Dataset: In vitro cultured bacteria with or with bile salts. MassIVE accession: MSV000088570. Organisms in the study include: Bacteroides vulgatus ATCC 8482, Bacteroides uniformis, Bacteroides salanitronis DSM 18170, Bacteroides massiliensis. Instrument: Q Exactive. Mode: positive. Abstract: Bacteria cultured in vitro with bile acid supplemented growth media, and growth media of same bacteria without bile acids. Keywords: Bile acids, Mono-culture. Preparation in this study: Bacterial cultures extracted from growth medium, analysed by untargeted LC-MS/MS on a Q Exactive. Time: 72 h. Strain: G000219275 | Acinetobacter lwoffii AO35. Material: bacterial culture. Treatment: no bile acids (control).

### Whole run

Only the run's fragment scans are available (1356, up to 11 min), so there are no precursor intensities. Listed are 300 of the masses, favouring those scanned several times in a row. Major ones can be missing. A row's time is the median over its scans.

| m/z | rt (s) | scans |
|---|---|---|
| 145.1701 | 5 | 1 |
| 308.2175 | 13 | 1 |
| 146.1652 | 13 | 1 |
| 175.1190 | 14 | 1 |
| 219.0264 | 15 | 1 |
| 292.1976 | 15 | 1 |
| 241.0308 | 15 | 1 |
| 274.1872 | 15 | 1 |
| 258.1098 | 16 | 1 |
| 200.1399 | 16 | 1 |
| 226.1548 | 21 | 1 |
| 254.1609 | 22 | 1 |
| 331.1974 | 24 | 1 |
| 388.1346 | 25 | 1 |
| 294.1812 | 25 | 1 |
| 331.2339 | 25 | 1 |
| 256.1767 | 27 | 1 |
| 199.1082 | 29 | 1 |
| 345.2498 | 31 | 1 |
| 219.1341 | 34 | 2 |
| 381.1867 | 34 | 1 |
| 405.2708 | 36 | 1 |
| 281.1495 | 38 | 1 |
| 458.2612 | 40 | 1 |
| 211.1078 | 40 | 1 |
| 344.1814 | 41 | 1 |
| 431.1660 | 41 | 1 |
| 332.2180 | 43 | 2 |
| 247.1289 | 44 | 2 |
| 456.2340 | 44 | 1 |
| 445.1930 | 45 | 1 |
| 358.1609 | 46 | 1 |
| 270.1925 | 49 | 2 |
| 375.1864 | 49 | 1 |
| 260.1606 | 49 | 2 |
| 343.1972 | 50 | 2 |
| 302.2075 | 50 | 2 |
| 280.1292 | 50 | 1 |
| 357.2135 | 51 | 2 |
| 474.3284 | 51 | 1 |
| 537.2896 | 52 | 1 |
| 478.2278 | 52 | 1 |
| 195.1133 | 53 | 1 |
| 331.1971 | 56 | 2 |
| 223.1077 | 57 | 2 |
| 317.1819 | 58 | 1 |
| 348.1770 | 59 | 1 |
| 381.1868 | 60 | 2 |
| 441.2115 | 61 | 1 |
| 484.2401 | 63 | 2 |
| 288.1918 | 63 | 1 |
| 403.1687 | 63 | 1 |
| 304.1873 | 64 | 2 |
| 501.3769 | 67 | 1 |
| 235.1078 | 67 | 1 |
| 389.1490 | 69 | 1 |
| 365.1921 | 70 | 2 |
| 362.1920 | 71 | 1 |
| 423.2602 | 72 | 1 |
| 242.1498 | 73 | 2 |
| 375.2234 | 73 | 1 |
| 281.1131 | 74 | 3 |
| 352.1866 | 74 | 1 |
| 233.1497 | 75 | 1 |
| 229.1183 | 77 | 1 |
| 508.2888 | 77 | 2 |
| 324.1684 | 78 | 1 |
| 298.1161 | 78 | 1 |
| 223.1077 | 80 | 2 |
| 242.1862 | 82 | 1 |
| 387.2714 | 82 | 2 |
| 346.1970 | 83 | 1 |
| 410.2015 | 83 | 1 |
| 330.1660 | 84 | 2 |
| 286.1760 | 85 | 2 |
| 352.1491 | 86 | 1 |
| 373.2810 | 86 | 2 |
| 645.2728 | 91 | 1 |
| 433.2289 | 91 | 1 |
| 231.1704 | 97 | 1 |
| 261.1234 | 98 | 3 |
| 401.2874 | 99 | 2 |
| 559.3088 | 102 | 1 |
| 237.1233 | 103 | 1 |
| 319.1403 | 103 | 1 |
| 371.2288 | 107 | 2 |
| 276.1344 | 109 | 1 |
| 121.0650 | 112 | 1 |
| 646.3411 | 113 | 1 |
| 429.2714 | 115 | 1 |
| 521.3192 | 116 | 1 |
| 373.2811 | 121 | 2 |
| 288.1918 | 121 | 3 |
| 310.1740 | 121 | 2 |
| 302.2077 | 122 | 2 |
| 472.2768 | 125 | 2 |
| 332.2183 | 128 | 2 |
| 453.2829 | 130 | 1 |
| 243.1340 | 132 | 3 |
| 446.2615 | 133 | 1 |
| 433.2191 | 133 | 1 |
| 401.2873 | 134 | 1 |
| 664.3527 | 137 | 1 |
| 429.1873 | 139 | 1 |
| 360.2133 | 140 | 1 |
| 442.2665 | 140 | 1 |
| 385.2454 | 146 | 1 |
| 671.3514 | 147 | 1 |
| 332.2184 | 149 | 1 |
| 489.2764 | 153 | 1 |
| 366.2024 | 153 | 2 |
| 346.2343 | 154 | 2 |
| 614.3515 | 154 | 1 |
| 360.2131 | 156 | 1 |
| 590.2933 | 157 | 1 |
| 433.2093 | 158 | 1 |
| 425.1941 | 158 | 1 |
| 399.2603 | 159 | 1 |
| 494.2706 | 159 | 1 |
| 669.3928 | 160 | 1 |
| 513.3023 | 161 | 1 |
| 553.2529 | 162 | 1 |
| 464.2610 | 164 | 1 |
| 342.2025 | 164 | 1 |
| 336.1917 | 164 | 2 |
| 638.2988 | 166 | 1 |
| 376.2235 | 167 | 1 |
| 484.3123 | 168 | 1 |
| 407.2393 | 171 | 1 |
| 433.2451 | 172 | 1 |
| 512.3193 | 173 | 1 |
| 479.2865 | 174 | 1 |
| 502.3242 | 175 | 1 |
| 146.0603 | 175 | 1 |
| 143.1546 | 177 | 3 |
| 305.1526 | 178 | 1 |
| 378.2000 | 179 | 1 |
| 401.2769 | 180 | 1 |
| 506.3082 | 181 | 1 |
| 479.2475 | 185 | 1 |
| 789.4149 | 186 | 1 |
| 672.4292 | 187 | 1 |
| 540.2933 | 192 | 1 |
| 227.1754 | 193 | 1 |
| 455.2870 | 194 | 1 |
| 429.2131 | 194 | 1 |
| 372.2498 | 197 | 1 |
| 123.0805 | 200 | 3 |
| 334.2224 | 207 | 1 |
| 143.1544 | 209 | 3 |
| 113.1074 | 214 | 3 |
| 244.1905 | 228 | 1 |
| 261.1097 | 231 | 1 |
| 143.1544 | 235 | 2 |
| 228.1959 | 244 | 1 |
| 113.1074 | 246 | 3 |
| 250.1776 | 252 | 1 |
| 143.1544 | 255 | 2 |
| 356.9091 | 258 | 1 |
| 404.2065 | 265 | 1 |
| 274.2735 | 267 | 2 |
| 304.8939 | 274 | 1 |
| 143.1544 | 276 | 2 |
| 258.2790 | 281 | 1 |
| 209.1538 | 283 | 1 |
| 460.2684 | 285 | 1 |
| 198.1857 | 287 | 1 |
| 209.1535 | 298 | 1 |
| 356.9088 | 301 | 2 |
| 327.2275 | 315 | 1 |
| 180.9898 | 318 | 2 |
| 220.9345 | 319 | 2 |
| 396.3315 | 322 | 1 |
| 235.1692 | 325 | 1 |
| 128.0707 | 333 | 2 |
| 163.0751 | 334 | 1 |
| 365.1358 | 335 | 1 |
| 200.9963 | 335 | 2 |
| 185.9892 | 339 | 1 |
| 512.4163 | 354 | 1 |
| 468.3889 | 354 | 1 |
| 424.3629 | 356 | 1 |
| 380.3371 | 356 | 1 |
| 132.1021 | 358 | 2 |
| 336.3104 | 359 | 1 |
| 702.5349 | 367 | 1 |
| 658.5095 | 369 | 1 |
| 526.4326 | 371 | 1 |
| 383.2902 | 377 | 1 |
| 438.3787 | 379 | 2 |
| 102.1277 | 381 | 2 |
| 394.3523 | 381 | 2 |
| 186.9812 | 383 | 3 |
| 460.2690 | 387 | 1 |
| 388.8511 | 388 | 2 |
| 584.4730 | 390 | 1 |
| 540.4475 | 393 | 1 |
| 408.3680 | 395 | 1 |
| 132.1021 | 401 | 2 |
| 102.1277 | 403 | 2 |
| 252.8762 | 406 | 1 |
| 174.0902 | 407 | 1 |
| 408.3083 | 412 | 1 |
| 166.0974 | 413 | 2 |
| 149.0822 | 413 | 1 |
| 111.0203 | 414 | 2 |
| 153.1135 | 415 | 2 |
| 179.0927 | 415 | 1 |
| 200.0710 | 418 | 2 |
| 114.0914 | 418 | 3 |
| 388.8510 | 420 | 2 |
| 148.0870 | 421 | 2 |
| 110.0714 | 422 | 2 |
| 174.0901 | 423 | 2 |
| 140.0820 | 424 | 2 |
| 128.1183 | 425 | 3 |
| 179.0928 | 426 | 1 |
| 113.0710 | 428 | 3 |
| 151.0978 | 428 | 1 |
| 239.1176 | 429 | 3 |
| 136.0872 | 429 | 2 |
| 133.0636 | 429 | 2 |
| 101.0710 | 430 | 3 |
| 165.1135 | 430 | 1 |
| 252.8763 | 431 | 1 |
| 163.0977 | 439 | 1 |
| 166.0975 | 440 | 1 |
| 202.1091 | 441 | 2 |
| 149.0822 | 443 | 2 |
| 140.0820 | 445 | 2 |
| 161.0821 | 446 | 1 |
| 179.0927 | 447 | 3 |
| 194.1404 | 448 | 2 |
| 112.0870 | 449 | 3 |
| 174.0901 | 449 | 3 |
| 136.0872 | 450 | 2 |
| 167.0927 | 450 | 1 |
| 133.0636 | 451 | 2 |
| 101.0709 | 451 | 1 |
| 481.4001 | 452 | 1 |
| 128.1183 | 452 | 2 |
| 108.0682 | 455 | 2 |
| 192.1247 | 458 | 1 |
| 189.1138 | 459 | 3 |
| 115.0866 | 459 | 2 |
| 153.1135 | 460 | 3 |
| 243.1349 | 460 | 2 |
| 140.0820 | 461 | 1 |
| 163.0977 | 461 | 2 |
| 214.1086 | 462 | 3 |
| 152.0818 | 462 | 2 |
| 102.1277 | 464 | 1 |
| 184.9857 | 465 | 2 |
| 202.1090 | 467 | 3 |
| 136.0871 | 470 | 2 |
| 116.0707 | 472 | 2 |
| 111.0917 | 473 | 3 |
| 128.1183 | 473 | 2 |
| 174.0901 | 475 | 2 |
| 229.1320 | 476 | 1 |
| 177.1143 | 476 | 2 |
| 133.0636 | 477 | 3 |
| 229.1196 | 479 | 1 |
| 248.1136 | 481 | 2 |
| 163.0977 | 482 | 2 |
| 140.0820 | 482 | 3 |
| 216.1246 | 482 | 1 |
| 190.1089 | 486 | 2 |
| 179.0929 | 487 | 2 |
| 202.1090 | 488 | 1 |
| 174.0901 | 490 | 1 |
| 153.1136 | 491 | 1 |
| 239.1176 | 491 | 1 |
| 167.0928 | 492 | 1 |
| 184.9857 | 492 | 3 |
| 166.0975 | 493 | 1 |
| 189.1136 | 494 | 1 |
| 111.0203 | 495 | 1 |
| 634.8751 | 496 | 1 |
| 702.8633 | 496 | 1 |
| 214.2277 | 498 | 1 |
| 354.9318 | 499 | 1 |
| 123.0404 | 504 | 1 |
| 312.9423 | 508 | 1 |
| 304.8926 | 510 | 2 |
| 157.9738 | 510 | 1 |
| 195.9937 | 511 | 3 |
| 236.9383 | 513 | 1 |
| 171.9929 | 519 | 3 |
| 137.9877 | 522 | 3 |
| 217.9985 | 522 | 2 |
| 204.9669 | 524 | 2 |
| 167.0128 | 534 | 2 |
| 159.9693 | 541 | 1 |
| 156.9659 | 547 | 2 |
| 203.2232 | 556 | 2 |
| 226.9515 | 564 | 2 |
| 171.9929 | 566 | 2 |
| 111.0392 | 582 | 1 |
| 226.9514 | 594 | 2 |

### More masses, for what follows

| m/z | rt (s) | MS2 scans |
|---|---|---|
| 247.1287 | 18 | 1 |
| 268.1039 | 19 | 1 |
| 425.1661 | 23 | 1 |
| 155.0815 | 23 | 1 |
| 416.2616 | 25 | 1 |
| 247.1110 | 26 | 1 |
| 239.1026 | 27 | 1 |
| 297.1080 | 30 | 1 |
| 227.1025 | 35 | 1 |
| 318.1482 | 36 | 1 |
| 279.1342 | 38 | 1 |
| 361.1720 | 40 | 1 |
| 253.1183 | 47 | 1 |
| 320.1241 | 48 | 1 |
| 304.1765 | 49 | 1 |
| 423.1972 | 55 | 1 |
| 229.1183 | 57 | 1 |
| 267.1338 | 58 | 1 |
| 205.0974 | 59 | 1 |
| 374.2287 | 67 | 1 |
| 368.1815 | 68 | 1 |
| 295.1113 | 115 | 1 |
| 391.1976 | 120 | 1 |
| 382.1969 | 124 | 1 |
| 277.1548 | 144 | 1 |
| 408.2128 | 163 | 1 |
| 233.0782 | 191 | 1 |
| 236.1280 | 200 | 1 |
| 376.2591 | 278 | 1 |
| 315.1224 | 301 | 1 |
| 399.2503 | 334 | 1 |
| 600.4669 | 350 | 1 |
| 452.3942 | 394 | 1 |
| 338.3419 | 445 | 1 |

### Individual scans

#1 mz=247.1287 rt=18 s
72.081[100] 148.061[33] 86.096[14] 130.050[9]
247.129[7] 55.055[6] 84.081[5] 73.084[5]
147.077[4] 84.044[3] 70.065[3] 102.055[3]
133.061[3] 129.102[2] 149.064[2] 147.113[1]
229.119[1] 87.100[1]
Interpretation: Level 2: Val-Glu | C10H18N2O5 | [M+H]+ | CC(C)C(N)C(=O)NC(CCC(=O)O)C(=O)O.
Annotated peaks: 247.129 precursor; 148.061 C5H10NO4+ from *NC(CCC(=O)O)C(=O)O; 130.050 C5H8NO3+; 102.055 C4H8NO2+; 84.044 C4H6NO+; 72.081 C4H10N+ valine immonium; 55.055 C4H7+

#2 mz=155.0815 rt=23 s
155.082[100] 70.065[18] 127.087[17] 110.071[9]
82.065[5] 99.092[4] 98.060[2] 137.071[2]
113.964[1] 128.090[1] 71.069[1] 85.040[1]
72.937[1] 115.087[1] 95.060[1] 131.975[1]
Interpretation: Likely Cyclo-prolylglycine, O=C1NCC(=O)N2CCCC12 or a close isomer (C7H10N2O2, [M+H]+). (p = 0.86). Likely class: Carboxylic acids and derivatives.
Annotated peaks: 155.082 precursor; 137.071 C7H9N2O+ (H2O lost); 127.087 C6H11N2O+ (CO lost); 99.092 C5H11N2+ (C2O2 lost); 98.060 C5H8NO+ (C2H3NO lost); 82.065 C5H8N+ (C2H3NO2 lost); 70.065 C4H8N+ (C3H3NO2 lost)

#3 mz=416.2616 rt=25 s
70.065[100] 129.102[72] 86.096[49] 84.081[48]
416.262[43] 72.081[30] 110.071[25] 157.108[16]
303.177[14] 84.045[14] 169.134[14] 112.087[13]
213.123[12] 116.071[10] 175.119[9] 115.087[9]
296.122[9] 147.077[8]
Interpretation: Tentatively Ile-Gln-Arg, CCC(C)C(N)C(=O)NC(CCC(N)=O)C(=O)NC(CCCN=C(N)N)C(=O)O or a related isomer (C17H33N7O5, [M+H]+). (p = 0.51). Likely class: Polypeptides.
Annotated peaks: 416.262 precursor; 303.177 C11H23N6O4+; 213.123 C10H17N2O3+; 175.119 C6H15N4O2+; 169.134 C9H17N2O+; 157.108 C6H13N4O+; 147.077 C5H11N2O3+; 129.102 C6H13N2O+; 116.071 C5H10NO2+; 115.087 C5H11N2O+; 112.087 C5H10N3+; 110.071 C5H8N3+; 86.096 C5H12N+; 84.081 C5H10N+; 84.045 C4H6NO+; 72.081 C4H10N+; 70.065 C4H8N+

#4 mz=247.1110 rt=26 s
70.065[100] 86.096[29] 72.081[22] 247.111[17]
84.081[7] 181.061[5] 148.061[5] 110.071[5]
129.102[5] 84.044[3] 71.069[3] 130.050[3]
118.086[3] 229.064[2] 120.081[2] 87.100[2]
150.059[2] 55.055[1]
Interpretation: Likely Prolyl-Methionine, CSCCC(NC(=O)C1CCCN1)C(=O)O or a close isomer (C10H18N2O3S, [M+H]+). (p = 0.74). Likely class: Carboxylic acids and derivatives.
Annotated peaks: 247.111 precursor; 129.102 C6H13N2O+; 86.096 C5H12N+; 84.081 C5H10N+; 72.081 C4H10N+; 70.065 C4H8N+

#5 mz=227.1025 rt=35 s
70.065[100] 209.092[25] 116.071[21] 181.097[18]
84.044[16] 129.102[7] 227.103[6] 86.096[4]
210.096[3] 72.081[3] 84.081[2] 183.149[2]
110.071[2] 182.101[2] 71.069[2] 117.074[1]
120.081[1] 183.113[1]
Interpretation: Tentatively Cyclo(Pro-Glu), O=C(O)CCC1NC(=O)C2CCCN2C1=O or a related isomer (C10H14N2O4, [M+H]+). (p = 0.63). Likely class: Carboxylic acids and derivatives.
Annotated peaks: 227.103 precursor; 209.092 C10H13N2O3+ (H2O lost); 181.097 C9H13N2O2+ (CH2O2 lost); 129.102 C6H13N2O+ (C4H2O3 lost); 116.071 C5H10NO2+; 84.044 C4H6NO+; 70.065 C4H8N+

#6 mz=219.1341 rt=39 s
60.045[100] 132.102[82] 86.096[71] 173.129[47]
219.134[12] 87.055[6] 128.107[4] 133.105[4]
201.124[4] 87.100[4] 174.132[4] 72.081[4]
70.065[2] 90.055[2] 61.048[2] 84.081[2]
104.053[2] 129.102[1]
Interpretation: Neutral formula C9H18N2O4 ([M+H]+); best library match Serylleucine, SMILES CC(C)CC(NC(=O)C(N)CO)C(=O)O. Regioisomers cannot be ruled out by MS2.
Annotated peaks: 219.134 precursor; 201.124 C9H17N2O3+ (H2O lost); 173.129 C8H17N2O2+ (CH2O2 lost); 132.102 C6H14NO2+ (C3H5NO2 lost); 128.107 C7H14NO+ (C2H5NO3 lost); 90.055 C3H8NO2+; 87.055 C3H7N2O+; 86.096 C5H12N+; 72.081 C4H10N+; 70.065 C4H8N+; 60.045 C2H6NO+

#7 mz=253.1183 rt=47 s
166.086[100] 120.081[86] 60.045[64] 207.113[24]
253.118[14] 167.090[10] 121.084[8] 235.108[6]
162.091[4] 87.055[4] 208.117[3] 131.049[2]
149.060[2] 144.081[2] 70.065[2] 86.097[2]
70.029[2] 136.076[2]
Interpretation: [M+H]+ of Ser-phe (C12H16N2O4); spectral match. NC(CO)C(=O)NC(Cc1ccccc1)C(=O)O.
Annotated peaks: 253.118 precursor; 235.108 C12H15N2O3+ (H2O lost); 207.113 C11H15N2O2+ (CH2O2 lost); 166.086 C9H12NO2+ from *NC(Cc1ccccc1)C(=O)O; 162.091 C10H12NO+ (C2H5NO3 lost); 149.060 C9H9O2+ from *C(Cc1ccccc1)C(=O)O; 144.081 C10H10N+; 136.076 C8H10NO+; 131.049 C9H7O+; 120.081 C8H10N+ phenylalanine immonium; 87.055 C3H7N2O+; 86.097 C5H12N+; 70.065 C4H8N+; 60.045 C2H6NO+

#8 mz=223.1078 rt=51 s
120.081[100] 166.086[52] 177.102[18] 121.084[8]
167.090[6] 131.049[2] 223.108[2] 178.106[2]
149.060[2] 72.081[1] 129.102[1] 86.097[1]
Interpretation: Glycyl-L-phenylalanine, C11H14N2O3, [M+H]+, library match (level 2). SMILES NCC(=O)NC(Cc1ccccc1)C(=O)O. (Organic acids and derivatives / Carboxylic acids and derivatives).
Annotated peaks: 223.108 precursor; 177.102 C10H13N2O+ (CH2O2 lost); 166.086 C9H12NO2+ from *NC(Cc1ccccc1)C(=O)O; 149.060 C9H9O2+ from *C(Cc1ccccc1)C(=O)O; 131.049 C9H7O+ (C2H8N2O2 lost); 120.081 C8H10N+ phenylalanine immonium

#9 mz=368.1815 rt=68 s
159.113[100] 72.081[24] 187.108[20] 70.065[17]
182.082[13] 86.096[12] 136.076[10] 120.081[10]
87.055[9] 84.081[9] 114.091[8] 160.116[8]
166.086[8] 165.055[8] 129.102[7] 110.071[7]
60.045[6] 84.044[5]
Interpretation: Tentatively Ser-Val-Tyr, CC(C)C(NC(=O)C(N)CO)C(=O)NC(Cc1ccc(O)cc1)C(=O)O or a related isomer (C17H25N3O6, [M+H]+). (p = 0.52).
Possible structures for C17H25N3O6 [M+H]+ (probability): Ser-Val-Tyr, CC(C)C(NC(=O)C(N)CO)C(=O)NC(Cc1ccc(O)cc1)C(=O)O 0.28; Val-Ser-Tyr, CC(C)C(N)C(=O)NC(CO)C(=O)NC(Cc1ccc(O)cc1)C(=O)O 0.05; none of these 0.67
Annotated peaks: 187.108 C8H15N2O3+; 182.082 C9H12NO3+; 166.086 C9H12NO2+; 165.055 C9H9O3+; 159.113 C7H15N2O2+; 136.076 C8H10NO+; 129.102 C6H13N2O+; 120.081 C8H10N+; 114.091 C6H12NO+; 110.071 C5H8N3+; 87.055 C3H7N2O+; 86.096 C5H12N+; 84.081 C5H10N+; 84.044 C4H6NO+; 72.081 C4H10N+; 70.065 C4H8N+; 60.045 C2H6NO+

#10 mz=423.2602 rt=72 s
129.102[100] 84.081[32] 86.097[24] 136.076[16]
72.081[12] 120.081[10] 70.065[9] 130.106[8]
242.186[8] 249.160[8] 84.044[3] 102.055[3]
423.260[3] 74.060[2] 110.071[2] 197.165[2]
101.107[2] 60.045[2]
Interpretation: Tentatively Lys-Leu-Tyr, CC(C)CC(NC(=O)C(N)CCCCN)C(=O)NC(Cc1ccc(O)cc1)C(=O)O or a related isomer (C21H34N4O5, [M+H]+). (p = 0.52). Likely class: Polypeptides.
Possible structures for C21H34N4O5 [M+H]+ (probability): Lys-Leu-Tyr, CC(C)CC(NC(=O)C(N)CCCCN)C(=O)NC(Cc1ccc(O)cc1)C(=O)O 0.24; Lys-Ile-Tyr, CCC(C)C(NC(=O)C(N)CCCCN)C(=O)NC(Cc1ccc(O)cc1)C(=O)O 0.13; Leu-Lys-Tyr, CC(C)CC(N)C(=O)NC(CCCCN)C(=O)NC(Cc1ccc(O)cc1)C(=O)O 0.11; none of these 0.52
Annotated peaks: 423.260 precursor; 249.160 C14H21N2O2+; 242.186 C12H24N3O2+; 136.076 C8H10NO+; 129.102 C6H13N2O+; 120.081 C8H10N+; 86.097 C5H12N+; 84.081 C5H10N+; 72.081 C4H10N+; 70.065 C4H8N+

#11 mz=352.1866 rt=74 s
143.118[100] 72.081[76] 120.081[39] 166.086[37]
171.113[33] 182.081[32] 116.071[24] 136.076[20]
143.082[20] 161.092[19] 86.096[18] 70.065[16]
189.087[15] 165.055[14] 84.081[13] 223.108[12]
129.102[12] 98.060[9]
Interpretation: Tentatively Ala-Val-Tyr, CC(N)C(=O)NC(C(=O)NC(Cc1ccc(O)cc1)C(=O)O)C(C)C or a related isomer (C17H25N3O5, [M+H]+). (p = 0.50). Likely class: Polypeptides.
Annotated peaks: 223.108 C11H15N2O3+; 189.087 C7H13N2O4+; 182.081 C9H12NO3+; 171.113 C8H15N2O2+; 166.086 C9H12NO2+; 165.055 C9H9O3+; 161.092 C6H13N2O3+; 143.118 C7H15N2O+; 143.082 C6H11N2O2+; 136.076 C8H10NO+; 129.102 C6H13N2O+; 120.081 C8H10N+; 116.071 C5H10NO2+; 98.060 C5H8NO+; 86.096 C5H12N+; 84.081 C5H10N+; 72.081 C4H10N+; 70.065 C4H8N+

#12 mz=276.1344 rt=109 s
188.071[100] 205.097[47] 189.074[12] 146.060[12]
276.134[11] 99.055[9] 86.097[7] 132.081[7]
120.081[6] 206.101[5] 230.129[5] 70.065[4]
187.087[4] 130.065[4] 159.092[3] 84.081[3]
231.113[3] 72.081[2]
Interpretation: Likely Alanyl-tryptophan, CC(N)C(=O)NC(Cc1c[nH]c2ccccc12)C(=O)O or a close isomer (C14H17N3O3, [M+H]+). (p = 0.73). Likely class: Carboxylic acids and derivatives.
Annotated peaks: 276.134 precursor; 230.129 C13H16N3O+ (CH2O2 lost); 205.097 C11H13N2O2+ (C3H5NO lost); 188.071 C11H10NO2+ (C3H8N2O lost); 187.087 C11H11N2O+ (C3H7NO2 lost); 146.060 C9H8NO+; 132.081 C9H10N+; 130.065 C9H8N+; 120.081 C8H10N+; 99.055 C4H7N2O+; 86.097 C5H12N+; 70.065 C4H8N+

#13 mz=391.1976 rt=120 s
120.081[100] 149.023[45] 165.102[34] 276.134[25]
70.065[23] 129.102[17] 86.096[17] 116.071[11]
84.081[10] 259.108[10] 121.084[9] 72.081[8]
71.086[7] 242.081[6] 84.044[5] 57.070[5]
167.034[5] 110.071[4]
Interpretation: Tentatively Phe-Gln-Pro, NC(=O)CCC(NC(=O)C(N)Cc1ccccc1)C(=O)N1CCCC1C(=O)O or a related isomer (C19H26N4O5, [M+H]+). (p = 0.68). Likely class: Carboxylic acids and derivatives.
Annotated peaks: 276.134 C14H18N3O3+; 259.108 C14H15N2O3+; 242.081 C14H12NO3+; 167.034 C8H7O4+; 165.102 C9H13N2O+; 149.023 C8H5O3+; 129.102 C6H13N2O+; 120.081 C8H10N+; 116.071 C5H10NO2+; 110.071 C5H8N3+; 86.096 C5H12N+; 84.081 C5H10N+; 84.044 C4H6NO+; 72.081 C4H10N+; 71.086 C5H11+; 70.065 C4H8N+; 57.070 C4H9+

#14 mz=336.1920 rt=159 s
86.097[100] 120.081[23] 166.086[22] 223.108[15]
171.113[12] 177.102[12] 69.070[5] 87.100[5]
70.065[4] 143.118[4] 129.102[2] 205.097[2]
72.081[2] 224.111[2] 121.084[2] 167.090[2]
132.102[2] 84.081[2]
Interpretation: Tentatively Ile-Gly-Phe, CCC(C)C(N)C(=O)NCC(=O)NC(Cc1ccccc1)C(=O)O or a related isomer (C17H25N3O4, [M+H]+). (p = 0.61). Likely class: Polypeptides.
Annotated peaks: 223.108 C11H15N2O3+; 177.102 C10H13N2O+; 171.113 C8H15N2O2+; 166.086 C9H12NO2+; 120.081 C8H10N+; 86.097 C5H12N+; 70.065 C4H8N+; 69.070 C5H9+

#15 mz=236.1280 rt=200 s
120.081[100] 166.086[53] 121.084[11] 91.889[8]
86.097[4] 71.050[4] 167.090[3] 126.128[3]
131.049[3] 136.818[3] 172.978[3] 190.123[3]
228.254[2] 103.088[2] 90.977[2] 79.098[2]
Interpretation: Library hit: Phe-C4:0; C13H17NO3; [M+H]+; CCCC(=O)NC(Cc1ccccc1)C(=O)O.
Annotated peaks: 190.123 C12H16NO+ (CH2O2 lost); 166.086 C9H12NO2+ from *NC(Cc1ccccc1)C(=O)O; 131.049 C9H7O+; 120.081 C8H10N+ phenylalanine immonium; 71.050 C4H7O+ from *C(=O)CCC

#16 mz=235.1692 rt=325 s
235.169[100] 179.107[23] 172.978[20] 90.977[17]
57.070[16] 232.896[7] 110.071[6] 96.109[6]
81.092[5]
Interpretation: Likely 3,5-Ditert-butyl-4-hydroxybenzaldehyde, CC(C)(C)c1cc(C=O)cc(C(C)(C)C)c1O (C15H22O2, [M+H]+).

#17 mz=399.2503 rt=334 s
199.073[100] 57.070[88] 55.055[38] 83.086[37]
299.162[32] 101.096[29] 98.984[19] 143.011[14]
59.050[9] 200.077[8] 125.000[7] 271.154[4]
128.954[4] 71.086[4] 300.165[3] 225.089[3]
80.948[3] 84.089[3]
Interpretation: Best structure, with high confidence: Tri(butoxyethyl)phosphate, CCCCOCCOP(=O)(OCCOCCCC)OCCOCCCC (C18H39O7P, [M+H]+). (p = 0.96).
Possible structures for C18H39O7P [M+H]+ (probability): Tri(butoxyethyl)phosphate, CCCCOCCOP(=O)(OCCOCCCC)OCCOCCCC 0.96; none of these 0.04
Annotated peaks: 299.162 C12H28O6P+ from *OP(=O)(OCCOCCCC)OCCOCCCC; 199.073 C6H16O5P+; 143.011 C2H8O5P+; 125.000 C2H6O4P+; 101.096 C6H13O+ from *CCOCCCC; 98.984 H4O4P+; 83.086 C6H11+; 59.050 C3H7O+; 57.070 C4H9+ from *CCCC; 55.055 C4H7+

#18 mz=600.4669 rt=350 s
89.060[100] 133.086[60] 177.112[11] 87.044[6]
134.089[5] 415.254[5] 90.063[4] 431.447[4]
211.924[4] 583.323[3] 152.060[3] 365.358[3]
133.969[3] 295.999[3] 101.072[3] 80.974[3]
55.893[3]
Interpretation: Likely Polidocanol, CCCCCCCCCCCCOCCOCCOCCOCCOCCOCCOCCOCCOCCO or a close isomer (C30H62O10, [M+NH4]+). (p = 0.84). Likely class: Organooxygen compounds.
Annotated peaks: 415.254 C18H39O10+; 177.112 C8H17O4+; 133.086 C6H13O3+; 89.060 C4H9O2+; 87.044 C4H7O2+

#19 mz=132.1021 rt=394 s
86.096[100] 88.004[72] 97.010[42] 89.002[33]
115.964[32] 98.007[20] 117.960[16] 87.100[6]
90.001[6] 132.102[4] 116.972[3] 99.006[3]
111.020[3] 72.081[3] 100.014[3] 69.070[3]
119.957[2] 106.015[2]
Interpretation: Tentatively Leucine, CC(C)CC(N)C(=O)O or a related isomer (C6H13NO2, [M+H]+). Much of the strong signal is not assigned to this ion.

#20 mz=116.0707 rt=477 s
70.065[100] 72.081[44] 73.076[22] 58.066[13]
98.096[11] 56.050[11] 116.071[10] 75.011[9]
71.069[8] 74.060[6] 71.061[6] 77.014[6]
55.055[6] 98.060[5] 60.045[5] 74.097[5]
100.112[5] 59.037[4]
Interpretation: Likely Proline, O=C(O)C1CCCN1 (C5H9NO2, [M+H]+). (p = 0.71).
Possible structures for C5H9NO2 [M+H]+ (probability): Proline, O=C(O)C1CCCN1 0.71; 2-(prop-1-enylamino)acetic acid, CC=CNCC(=O)O 0.05; none of these 0.24
Annotated peaks: 116.071 precursor; 98.060 C5H8NO+ (H2O lost); 74.060 C3H8NO+ (C2H2O lost); 72.081 C4H10N+ (CO2 lost); 70.065 C4H8N+ pyrrolinium (proline/pyrrolidine immonium); 60.045 C2H6NO+ (C3H4O lost); 58.066 C3H8N+ (C2H2O2 lost); 56.050 C3H6N+ (C2H4O2 lost); 55.055 C4H7+ (CH3NO2 lost)

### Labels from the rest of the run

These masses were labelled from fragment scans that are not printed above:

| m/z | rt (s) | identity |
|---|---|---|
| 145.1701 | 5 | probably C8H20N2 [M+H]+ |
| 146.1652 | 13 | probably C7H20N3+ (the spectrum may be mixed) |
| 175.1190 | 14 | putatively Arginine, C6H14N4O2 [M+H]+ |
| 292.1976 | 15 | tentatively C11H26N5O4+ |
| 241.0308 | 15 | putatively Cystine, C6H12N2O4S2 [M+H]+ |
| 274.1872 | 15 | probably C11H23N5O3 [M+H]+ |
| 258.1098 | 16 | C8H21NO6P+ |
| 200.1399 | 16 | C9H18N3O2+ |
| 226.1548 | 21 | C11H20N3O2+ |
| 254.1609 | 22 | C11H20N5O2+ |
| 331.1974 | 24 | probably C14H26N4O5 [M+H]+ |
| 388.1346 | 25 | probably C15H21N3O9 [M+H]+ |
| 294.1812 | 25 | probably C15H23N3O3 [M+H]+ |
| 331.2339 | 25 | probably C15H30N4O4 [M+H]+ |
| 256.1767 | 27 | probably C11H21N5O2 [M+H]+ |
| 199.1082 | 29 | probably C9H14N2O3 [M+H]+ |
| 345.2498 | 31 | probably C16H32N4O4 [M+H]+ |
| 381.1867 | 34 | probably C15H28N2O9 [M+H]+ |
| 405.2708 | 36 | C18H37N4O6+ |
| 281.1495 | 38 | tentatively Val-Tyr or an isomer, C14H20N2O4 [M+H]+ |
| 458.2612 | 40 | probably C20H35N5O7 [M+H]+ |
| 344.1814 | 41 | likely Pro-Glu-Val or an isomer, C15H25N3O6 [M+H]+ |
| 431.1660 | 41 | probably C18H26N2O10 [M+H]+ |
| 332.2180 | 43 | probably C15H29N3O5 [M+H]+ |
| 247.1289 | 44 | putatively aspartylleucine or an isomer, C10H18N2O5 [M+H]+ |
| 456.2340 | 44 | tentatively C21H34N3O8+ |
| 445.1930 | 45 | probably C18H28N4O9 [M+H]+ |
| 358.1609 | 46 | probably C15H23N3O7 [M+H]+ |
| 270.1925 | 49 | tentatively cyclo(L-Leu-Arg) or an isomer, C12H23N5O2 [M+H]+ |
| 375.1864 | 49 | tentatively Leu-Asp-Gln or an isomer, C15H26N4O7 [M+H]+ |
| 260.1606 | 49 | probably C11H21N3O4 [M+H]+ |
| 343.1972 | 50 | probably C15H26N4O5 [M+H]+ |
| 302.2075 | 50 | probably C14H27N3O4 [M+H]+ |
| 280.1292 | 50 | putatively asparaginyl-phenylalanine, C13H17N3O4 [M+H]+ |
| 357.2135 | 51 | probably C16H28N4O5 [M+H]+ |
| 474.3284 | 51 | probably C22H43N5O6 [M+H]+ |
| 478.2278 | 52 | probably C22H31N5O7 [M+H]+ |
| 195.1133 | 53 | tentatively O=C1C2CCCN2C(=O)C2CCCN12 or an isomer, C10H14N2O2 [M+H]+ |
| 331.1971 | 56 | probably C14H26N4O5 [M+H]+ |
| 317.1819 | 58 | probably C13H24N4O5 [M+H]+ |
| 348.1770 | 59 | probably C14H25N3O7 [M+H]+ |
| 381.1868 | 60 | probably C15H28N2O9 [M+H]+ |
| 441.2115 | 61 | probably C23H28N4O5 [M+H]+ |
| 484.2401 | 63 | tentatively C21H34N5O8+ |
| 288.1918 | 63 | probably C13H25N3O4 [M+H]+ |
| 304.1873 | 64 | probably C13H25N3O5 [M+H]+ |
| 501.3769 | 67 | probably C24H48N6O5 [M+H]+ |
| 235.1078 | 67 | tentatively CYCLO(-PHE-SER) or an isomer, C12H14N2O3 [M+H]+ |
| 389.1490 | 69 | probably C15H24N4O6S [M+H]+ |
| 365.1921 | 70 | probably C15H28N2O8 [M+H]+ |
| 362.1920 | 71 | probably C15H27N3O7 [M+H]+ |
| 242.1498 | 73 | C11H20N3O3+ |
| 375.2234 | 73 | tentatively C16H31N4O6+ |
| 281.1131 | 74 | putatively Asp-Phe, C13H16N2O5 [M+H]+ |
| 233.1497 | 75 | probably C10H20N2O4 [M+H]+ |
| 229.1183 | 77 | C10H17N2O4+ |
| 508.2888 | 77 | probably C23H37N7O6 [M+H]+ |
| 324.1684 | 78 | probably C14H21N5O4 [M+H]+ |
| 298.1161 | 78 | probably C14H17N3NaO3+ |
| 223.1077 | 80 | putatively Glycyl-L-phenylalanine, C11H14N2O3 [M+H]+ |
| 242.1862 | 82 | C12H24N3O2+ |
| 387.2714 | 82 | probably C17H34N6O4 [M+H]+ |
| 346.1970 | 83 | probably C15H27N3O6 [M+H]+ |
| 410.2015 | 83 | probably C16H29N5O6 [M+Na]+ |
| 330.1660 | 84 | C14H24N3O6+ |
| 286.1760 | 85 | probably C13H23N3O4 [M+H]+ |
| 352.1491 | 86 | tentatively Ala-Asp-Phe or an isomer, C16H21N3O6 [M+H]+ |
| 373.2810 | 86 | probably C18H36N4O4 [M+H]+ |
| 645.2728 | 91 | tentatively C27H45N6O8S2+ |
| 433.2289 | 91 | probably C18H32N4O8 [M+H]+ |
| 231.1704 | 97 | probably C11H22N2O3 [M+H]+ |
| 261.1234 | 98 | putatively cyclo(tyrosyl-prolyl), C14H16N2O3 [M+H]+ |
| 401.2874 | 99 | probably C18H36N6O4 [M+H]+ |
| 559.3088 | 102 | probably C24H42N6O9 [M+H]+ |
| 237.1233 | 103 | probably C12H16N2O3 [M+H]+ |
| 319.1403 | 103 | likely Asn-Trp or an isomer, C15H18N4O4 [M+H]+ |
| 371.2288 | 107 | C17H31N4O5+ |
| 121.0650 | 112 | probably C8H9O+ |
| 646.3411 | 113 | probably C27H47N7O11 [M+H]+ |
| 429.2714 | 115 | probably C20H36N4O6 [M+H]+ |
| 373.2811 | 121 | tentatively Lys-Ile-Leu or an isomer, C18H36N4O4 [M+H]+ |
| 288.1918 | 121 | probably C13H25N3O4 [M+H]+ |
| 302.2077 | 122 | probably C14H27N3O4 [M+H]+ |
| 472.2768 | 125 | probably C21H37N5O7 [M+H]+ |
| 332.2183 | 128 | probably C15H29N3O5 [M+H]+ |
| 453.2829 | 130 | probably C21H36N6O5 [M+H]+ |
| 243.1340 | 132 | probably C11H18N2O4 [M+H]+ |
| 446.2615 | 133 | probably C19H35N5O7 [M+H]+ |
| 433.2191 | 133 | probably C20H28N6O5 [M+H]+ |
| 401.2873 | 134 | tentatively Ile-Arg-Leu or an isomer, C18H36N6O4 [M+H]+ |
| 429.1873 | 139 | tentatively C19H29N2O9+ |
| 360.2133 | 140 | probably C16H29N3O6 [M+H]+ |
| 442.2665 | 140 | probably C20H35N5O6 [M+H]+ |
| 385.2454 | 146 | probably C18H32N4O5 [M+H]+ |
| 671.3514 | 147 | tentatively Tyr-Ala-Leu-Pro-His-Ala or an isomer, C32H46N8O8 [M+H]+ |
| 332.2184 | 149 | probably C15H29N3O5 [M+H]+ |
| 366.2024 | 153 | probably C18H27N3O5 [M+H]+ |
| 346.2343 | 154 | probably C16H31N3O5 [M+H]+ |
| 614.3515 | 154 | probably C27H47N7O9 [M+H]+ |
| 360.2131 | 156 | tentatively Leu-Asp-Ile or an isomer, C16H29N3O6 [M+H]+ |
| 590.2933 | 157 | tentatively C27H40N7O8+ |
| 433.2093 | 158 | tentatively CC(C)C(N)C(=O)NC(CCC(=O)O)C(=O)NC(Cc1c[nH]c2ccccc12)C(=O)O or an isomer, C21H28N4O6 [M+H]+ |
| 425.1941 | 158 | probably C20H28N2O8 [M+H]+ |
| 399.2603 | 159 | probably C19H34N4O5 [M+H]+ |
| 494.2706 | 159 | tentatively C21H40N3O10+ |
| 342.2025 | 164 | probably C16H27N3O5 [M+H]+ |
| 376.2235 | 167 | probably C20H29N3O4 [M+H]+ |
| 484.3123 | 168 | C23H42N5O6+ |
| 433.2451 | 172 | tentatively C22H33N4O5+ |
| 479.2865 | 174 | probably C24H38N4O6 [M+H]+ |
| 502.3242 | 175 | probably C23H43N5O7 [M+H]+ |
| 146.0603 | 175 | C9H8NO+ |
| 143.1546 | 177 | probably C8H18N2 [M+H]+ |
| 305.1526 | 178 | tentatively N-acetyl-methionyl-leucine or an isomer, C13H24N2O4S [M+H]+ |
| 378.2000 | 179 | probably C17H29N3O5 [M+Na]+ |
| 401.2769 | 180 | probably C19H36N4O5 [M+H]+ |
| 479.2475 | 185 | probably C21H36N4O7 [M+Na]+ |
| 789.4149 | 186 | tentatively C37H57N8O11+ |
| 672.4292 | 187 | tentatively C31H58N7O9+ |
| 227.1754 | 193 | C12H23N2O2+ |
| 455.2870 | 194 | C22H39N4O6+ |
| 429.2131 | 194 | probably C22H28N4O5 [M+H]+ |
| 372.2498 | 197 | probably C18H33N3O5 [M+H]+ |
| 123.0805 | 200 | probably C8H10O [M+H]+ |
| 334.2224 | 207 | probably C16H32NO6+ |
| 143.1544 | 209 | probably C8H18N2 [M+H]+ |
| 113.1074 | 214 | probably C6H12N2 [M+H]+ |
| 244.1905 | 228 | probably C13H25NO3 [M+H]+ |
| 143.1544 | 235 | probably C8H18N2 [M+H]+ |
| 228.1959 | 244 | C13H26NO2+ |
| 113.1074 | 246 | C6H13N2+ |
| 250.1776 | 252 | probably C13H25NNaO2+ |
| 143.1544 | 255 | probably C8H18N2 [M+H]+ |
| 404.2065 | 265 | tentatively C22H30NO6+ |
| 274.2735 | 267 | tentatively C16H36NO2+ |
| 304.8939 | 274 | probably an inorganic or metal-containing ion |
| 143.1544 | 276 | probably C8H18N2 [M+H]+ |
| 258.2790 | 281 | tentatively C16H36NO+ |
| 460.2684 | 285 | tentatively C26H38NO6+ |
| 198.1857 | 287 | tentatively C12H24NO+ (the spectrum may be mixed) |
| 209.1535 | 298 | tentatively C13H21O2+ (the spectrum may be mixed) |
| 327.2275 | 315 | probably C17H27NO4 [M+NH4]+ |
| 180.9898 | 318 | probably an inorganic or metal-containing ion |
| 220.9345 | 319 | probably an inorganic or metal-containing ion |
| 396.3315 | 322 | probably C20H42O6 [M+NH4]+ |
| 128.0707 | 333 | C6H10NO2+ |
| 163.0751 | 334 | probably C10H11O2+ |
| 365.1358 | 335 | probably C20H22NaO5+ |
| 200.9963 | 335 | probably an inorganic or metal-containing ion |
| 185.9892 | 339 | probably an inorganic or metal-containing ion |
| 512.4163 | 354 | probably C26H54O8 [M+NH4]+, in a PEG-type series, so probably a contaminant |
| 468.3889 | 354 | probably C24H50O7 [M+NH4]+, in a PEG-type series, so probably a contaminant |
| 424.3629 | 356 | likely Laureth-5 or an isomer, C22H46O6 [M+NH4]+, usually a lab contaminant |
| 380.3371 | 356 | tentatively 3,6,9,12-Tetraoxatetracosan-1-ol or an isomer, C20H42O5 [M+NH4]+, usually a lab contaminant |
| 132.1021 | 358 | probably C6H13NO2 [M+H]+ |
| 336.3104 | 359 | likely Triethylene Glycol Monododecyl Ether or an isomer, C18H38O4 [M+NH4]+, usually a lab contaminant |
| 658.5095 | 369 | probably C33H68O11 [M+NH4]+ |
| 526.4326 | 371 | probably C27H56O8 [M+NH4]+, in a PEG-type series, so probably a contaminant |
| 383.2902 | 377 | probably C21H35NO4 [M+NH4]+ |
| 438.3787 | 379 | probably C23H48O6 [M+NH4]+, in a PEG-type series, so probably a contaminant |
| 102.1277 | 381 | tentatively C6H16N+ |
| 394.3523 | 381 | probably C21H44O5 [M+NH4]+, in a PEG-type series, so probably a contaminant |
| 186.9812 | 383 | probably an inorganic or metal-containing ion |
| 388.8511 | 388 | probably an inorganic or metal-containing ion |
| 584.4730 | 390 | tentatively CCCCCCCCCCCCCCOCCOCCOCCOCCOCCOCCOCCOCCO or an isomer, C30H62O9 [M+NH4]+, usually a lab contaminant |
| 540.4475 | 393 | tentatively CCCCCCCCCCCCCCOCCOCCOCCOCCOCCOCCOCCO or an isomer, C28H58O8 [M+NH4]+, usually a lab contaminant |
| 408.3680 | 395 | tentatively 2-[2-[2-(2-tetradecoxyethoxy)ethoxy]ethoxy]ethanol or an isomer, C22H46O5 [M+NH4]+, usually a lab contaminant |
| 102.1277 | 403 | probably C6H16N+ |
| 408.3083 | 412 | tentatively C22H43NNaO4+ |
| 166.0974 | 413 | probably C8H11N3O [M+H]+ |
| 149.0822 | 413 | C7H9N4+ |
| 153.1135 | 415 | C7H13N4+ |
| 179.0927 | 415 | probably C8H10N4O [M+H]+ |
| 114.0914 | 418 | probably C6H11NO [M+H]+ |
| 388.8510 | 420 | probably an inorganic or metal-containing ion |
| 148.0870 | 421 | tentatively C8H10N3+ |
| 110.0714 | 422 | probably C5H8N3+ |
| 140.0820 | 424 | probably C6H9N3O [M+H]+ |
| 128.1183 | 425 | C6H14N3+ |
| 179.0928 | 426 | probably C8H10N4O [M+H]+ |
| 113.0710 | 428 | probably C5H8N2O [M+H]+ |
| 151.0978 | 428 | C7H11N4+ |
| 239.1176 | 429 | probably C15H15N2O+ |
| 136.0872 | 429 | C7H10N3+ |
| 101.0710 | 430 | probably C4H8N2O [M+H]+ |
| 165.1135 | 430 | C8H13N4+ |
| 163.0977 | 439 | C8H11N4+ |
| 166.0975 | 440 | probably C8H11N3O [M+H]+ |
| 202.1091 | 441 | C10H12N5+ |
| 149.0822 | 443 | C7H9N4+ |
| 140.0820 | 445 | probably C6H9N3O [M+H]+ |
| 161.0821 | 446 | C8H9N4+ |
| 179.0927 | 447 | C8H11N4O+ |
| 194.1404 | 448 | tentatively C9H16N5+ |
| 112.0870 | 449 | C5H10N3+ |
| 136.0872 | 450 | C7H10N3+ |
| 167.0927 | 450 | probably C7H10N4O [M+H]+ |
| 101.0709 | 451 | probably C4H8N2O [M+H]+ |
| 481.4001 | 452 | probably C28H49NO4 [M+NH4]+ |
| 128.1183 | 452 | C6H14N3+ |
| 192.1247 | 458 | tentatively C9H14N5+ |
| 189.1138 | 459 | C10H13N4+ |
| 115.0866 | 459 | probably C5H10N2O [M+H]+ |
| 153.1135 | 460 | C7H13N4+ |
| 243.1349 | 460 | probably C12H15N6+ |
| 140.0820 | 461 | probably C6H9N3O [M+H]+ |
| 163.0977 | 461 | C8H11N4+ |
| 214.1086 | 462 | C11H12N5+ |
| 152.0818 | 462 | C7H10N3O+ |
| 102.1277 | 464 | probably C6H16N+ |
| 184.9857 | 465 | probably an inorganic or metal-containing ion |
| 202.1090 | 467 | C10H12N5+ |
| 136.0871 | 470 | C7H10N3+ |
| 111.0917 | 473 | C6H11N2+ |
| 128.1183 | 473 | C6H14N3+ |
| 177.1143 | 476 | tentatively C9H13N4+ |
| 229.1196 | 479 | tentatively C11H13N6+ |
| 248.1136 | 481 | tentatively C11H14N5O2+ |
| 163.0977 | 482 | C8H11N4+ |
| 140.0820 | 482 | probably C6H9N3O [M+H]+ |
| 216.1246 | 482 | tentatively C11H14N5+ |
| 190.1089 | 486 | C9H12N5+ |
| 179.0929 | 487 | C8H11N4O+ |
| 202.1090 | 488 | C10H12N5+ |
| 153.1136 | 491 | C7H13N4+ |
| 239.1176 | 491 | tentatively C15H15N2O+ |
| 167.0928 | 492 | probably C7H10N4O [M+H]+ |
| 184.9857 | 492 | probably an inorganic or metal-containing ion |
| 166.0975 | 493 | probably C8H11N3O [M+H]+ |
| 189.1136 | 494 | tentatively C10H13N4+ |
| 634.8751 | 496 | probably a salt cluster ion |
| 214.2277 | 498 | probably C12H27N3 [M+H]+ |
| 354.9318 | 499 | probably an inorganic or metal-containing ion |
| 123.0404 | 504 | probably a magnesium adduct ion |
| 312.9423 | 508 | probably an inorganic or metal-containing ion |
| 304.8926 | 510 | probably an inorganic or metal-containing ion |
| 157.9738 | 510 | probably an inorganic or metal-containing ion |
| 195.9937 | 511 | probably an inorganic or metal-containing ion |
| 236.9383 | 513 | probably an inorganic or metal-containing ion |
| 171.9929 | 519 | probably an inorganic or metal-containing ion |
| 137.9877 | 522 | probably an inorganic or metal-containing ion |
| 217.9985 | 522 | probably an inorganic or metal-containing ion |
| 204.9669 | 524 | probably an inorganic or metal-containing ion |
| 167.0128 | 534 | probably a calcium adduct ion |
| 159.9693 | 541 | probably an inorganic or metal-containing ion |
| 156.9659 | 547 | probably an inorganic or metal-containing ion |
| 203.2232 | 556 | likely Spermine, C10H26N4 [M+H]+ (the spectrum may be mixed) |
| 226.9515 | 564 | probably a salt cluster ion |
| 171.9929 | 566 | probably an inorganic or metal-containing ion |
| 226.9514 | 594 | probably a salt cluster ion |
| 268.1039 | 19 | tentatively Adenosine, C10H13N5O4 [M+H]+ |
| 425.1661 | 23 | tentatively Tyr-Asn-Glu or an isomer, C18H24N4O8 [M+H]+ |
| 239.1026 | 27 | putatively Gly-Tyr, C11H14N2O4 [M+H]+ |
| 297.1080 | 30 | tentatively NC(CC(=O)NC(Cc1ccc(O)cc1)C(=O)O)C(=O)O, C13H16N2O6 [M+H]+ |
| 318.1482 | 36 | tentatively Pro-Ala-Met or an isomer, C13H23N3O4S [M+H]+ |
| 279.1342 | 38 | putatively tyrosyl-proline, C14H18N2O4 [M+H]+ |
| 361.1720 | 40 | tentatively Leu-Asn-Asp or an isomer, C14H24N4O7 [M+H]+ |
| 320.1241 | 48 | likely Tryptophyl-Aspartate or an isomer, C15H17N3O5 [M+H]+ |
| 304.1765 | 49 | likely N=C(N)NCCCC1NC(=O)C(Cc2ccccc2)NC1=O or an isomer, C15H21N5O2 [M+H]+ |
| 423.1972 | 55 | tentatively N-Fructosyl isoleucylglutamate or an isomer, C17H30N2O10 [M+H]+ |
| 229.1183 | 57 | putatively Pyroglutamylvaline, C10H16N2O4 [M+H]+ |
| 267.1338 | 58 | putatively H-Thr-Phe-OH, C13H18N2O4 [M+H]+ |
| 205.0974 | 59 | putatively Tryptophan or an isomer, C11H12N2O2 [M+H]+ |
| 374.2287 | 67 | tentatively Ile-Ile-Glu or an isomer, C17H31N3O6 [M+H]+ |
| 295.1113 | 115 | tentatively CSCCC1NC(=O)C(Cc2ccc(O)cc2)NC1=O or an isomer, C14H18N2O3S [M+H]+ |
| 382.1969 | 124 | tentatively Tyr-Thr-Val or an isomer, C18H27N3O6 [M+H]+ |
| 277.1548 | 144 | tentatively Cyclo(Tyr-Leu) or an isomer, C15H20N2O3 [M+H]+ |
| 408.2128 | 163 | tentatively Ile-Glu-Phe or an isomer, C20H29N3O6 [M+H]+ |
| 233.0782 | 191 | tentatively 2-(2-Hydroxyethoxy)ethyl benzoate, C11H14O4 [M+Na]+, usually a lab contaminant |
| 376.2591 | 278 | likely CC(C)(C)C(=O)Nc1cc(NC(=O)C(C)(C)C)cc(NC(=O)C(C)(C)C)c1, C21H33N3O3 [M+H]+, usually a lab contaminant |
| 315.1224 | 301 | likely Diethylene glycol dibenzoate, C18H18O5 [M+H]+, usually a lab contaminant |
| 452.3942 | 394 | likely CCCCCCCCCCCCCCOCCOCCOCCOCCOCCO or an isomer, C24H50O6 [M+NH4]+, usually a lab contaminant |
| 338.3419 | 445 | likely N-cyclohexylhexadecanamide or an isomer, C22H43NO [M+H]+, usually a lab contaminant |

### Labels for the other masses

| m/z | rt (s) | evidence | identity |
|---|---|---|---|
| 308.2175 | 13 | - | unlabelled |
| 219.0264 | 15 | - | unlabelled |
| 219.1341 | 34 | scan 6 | putatively Serylleucine or an isomer, C9H18N2O4 [M+H]+ |
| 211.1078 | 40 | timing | probably [M+H-2H2O]+ of the molecule that gives 247.1289 (putatively aspartylleucine or an isomer) |
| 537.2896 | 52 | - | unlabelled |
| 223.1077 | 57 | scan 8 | putatively Glycyl-L-phenylalanine, C11H14N2O3 [M+H]+ |
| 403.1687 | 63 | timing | probably [M+Na]+ of the molecule that gives 381.1868 (C15H28N2O9) |
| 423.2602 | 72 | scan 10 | tentatively Lys-Leu-Tyr or an isomer, C21H34N4O5 [M+H]+ |
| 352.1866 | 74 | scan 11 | tentatively Ala-Val-Tyr or an isomer, C17H25N3O5 [M+H]+ |
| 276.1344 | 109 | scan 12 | likely Alanyl-tryptophan or an isomer, C14H17N3O3 [M+H]+ |
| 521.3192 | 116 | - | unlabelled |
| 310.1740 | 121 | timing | probably [M+Na]+ of the molecule that gives 288.1918 (C13H25N3O4) |
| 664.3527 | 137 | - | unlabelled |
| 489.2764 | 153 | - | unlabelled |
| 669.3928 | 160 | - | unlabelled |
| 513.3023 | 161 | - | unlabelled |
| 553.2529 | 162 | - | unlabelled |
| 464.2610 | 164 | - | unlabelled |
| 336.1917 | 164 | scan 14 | tentatively Ile-Gly-Phe or an isomer, C17H25N3O4 [M+H]+ |
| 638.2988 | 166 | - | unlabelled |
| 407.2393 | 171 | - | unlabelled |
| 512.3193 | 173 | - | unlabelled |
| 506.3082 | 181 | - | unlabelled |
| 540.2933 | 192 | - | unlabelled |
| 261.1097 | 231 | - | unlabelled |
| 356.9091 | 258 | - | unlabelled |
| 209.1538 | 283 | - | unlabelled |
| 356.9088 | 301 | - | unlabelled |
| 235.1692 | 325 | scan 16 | likely 3,5-Ditert-butyl-4-hydroxybenzaldehyde, C15H22O2 [M+H]+, usually a lab contaminant |
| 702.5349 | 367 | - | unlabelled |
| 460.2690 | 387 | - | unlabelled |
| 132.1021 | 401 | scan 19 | tentatively Leucine or an isomer, C6H13NO2 [M+H]+ (the spectrum may be mixed) |
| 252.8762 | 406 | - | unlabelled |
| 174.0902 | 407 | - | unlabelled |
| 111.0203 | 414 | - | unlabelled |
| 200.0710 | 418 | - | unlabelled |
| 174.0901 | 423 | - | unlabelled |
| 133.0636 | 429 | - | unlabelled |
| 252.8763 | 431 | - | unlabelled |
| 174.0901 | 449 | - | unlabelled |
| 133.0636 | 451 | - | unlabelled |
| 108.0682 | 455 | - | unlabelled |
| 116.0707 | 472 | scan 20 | likely Proline, C5H9NO2 [M+H]+ |
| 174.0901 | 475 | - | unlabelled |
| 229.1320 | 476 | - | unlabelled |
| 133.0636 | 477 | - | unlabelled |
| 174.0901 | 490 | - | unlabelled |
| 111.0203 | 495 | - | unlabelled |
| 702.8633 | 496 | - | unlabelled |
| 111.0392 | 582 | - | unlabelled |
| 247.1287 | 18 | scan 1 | putatively Val-Glu, C10H18N2O5 [M+H]+ |
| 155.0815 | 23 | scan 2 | likely Cyclo-prolylglycine or an isomer, C7H10N2O2 [M+H]+ |
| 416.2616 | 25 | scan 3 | tentatively Ile-Gln-Arg or an isomer, C17H33N7O5 [M+H]+ |
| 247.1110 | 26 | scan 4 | likely Prolyl-Methionine or an isomer, C10H18N2O3S [M+H]+ |
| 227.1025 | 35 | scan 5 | tentatively Cyclo(Pro-Glu) or an isomer, C10H14N2O4 [M+H]+ |
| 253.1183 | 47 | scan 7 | putatively Ser-phe, C12H16N2O4 [M+H]+ |
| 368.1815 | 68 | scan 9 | tentatively Ser-Val-Tyr or an isomer, C17H25N3O6 [M+H]+ |
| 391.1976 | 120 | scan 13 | tentatively Phe-Gln-Pro or an isomer, C19H26N4O5 [M+H]+ |
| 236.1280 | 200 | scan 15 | putatively Phe-C4:0, C13H17NO3 [M+H]+ |
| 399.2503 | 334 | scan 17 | Tri(butoxyethyl)phosphate, C18H39O7P [M+H]+, usually a lab contaminant |
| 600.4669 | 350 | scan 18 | likely Polidocanol or an isomer, C30H62O10 [M+NH4]+, usually a lab contaminant |

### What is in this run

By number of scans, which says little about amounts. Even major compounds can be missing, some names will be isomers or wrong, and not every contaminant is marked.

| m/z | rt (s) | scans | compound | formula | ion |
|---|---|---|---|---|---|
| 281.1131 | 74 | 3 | putatively Asp-Phe | C13H16N2O5 | [M+H]+ |
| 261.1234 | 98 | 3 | putatively cyclo(tyrosyl-prolyl) | C14H16N2O3 | [M+H]+ |
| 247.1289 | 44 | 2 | putatively aspartylleucine or an isomer | C10H18N2O5 | [M+H]+ |
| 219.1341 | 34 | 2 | putatively Serylleucine or an isomer | C9H18N2O4 | [M+H]+ |
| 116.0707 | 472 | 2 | likely Proline | C5H9NO2 | [M+H]+ |
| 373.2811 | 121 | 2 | tentatively Lys-Ile-Leu or an isomer | C18H36N4O4 | [M+H]+ |
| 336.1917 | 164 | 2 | tentatively Ile-Gly-Phe or an isomer | C17H25N3O4 | [M+H]+ |
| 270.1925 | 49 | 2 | tentatively cyclo(L-Leu-Arg) or an isomer | C12H23N5O2 | [M+H]+ |
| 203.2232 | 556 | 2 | likely Spermine (the spectrum may be mixed) | C10H26N4 | [M+H]+ |
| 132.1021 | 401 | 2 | tentatively Leucine or an isomer (the spectrum may be mixed) | C6H13NO2 | [M+H]+ |
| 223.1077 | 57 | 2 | putatively Glycyl-L-phenylalanine | C11H14N2O3 | [M+H]+ |
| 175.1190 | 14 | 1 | putatively Arginine | C6H14N4O2 | [M+H]+ |
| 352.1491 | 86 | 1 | tentatively Ala-Asp-Phe or an isomer | C16H21N3O6 | [M+H]+ |
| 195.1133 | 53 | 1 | tentatively O=C1C2CCCN2C(=O)C2CCCN12 or an isomer | C10H14N2O2 | [M+H]+ |
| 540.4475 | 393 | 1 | tentatively CCCCCCCCCCCCCCOCCOCCOCCOCCOCCOCCOCCO or an isomer, usually a lab contaminant | C28H58O8 | [M+NH4]+ |
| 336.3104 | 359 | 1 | likely Triethylene Glycol Monododecyl Ether or an isomer, usually a lab contaminant | C18H38O4 | [M+NH4]+ |
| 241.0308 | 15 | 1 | putatively Cystine | C6H12N2O4S2 | [M+H]+ |
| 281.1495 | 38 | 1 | tentatively Val-Tyr or an isomer | C14H20N2O4 | [M+H]+ |
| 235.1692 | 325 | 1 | likely 3,5-Ditert-butyl-4-hydroxybenzaldehyde, usually a lab contaminant | C15H22O2 | [M+H]+ |
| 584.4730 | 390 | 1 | tentatively CCCCCCCCCCCCCCOCCOCCOCCOCCOCCOCCOCCOCCO or an isomer, usually a lab contaminant | C30H62O9 | [M+NH4]+ |
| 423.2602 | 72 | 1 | tentatively Lys-Leu-Tyr or an isomer | C21H34N4O5 | [M+H]+ |
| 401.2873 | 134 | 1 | tentatively Ile-Arg-Leu or an isomer | C18H36N6O4 | [M+H]+ |
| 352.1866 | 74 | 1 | tentatively Ala-Val-Tyr or an isomer | C17H25N3O5 | [M+H]+ |
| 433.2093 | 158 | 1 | tentatively CC(C)C(N)C(=O)NC(CCC(=O)O)C(=O)NC(Cc1c[nH]c2ccccc12)C(=O)O or an isomer | C21H28N4O6 | [M+H]+ |
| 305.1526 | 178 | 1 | tentatively N-acetyl-methionyl-leucine or an isomer | C13H24N2O4S | [M+H]+ |
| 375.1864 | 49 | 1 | tentatively Leu-Asp-Gln or an isomer | C15H26N4O7 | [M+H]+ |
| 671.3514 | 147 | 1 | tentatively Tyr-Ala-Leu-Pro-His-Ala or an isomer | C32H46N8O8 | [M+H]+ |
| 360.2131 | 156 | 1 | tentatively Leu-Asp-Ile or an isomer | C16H29N3O6 | [M+H]+ |
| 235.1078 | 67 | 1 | tentatively CYCLO(-PHE-SER) or an isomer | C12H14N2O3 | [M+H]+ |
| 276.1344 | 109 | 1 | likely Alanyl-tryptophan or an isomer | C14H17N3O3 | [M+H]+ |
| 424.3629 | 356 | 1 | likely Laureth-5 or an isomer, usually a lab contaminant | C22H46O6 | [M+NH4]+ |
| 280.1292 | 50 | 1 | putatively asparaginyl-phenylalanine | C13H17N3O4 | [M+H]+ |
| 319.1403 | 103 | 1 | likely Asn-Trp or an isomer | C15H18N4O4 | [M+H]+ |
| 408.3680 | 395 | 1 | tentatively 2-[2-[2-(2-tetradecoxyethoxy)ethoxy]ethoxy]ethanol or an isomer, usually a lab contaminant | C22H46O5 | [M+NH4]+ |
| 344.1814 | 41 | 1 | likely Pro-Glu-Val or an isomer | C15H25N3O6 | [M+H]+ |
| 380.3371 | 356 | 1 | tentatively 3,6,9,12-Tetraoxatetracosan-1-ol or an isomer, usually a lab contaminant | C20H42O5 | [M+NH4]+ |
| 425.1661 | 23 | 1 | tentatively Tyr-Asn-Glu or an isomer | C18H24N4O8 | [M+H]+ |
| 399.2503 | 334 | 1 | Tri(butoxyethyl)phosphate, usually a lab contaminant | C18H39O7P | [M+H]+ |
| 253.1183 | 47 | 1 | putatively Ser-phe | C12H16N2O4 | [M+H]+ |
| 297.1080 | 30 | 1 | tentatively NC(CC(=O)NC(Cc1ccc(O)cc1)C(=O)O)C(=O)O | C13H16N2O6 | [M+H]+ |
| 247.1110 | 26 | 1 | likely Prolyl-Methionine or an isomer | C10H18N2O3S | [M+H]+ |
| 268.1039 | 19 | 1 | tentatively Adenosine | C10H13N5O4 | [M+H]+ |
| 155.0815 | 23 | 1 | likely Cyclo-prolylglycine or an isomer | C7H10N2O2 | [M+H]+ |
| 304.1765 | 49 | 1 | likely N=C(N)NCCCC1NC(=O)C(Cc2ccccc2)NC1=O or an isomer | C15H21N5O2 | [M+H]+ |
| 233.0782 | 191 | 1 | tentatively 2-(2-Hydroxyethoxy)ethyl benzoate, usually a lab contaminant | C11H14O4 | [M+Na]+ |
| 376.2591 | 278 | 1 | likely CC(C)(C)C(=O)Nc1cc(NC(=O)C(C)(C)C)cc(NC(=O)C(C)(C)C)c1, usually a lab contaminant | C21H33N3O3 | [M+H]+ |
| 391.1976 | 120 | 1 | tentatively Phe-Gln-Pro or an isomer | C19H26N4O5 | [M+H]+ |
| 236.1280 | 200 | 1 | putatively Phe-C4:0 | C13H17NO3 | [M+H]+ |
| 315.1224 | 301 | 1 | likely Diethylene glycol dibenzoate, usually a lab contaminant | C18H18O5 | [M+H]+ |
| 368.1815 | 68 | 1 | tentatively Ser-Val-Tyr or an isomer | C17H25N3O6 | [M+H]+ |
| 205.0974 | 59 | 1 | putatively Tryptophan or an isomer | C11H12N2O2 | [M+H]+ |
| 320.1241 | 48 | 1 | likely Tryptophyl-Aspartate or an isomer | C15H17N3O5 | [M+H]+ |
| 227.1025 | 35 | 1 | tentatively Cyclo(Pro-Glu) or an isomer | C10H14N2O4 | [M+H]+ |
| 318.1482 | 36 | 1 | tentatively Pro-Ala-Met or an isomer | C13H23N3O4S | [M+H]+ |
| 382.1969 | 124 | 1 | tentatively Tyr-Thr-Val or an isomer | C18H27N3O6 | [M+H]+ |
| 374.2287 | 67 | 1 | tentatively Ile-Ile-Glu or an isomer | C17H31N3O6 | [M+H]+ |
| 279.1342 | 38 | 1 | putatively tyrosyl-proline | C14H18N2O4 | [M+H]+ |
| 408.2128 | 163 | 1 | tentatively Ile-Glu-Phe or an isomer | C20H29N3O6 | [M+H]+ |
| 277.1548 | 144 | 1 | tentatively Cyclo(Tyr-Leu) or an isomer | C15H20N2O3 | [M+H]+ |
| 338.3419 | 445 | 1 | likely N-cyclohexylhexadecanamide or an isomer, usually a lab contaminant | C22H43NO | [M+H]+ |
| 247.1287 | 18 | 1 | putatively Val-Glu | C10H18N2O5 | [M+H]+ |
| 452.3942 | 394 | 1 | likely CCCCCCCCCCCCCCOCCOCCOCCOCCOCCO or an isomer, usually a lab contaminant | C24H50O6 | [M+NH4]+ |
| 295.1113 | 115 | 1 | tentatively CSCCC1NC(=O)C(Cc2ccc(O)cc2)NC1=O or an isomer | C14H18N2O3S | [M+H]+ |
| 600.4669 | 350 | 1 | likely Polidocanol or an isomer, usually a lab contaminant | C30H62O10 | [M+NH4]+ |
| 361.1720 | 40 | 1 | tentatively Leu-Asn-Asp or an isomer | C14H24N4O7 | [M+H]+ |
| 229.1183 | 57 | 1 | putatively Pyroglutamylvaline | C10H16N2O4 | [M+H]+ |
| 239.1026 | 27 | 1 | putatively Gly-Tyr | C11H14N2O4 | [M+H]+ |
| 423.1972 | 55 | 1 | tentatively N-Fructosyl isoleucylglutamate or an isomer | C17H30N2O10 | [M+H]+ |
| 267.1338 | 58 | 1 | putatively H-Thr-Phe-OH | C13H18N2O4 | [M+H]+ |
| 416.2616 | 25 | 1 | tentatively Ile-Gln-Arg or an isomer | C17H33N7O5 | [M+H]+ |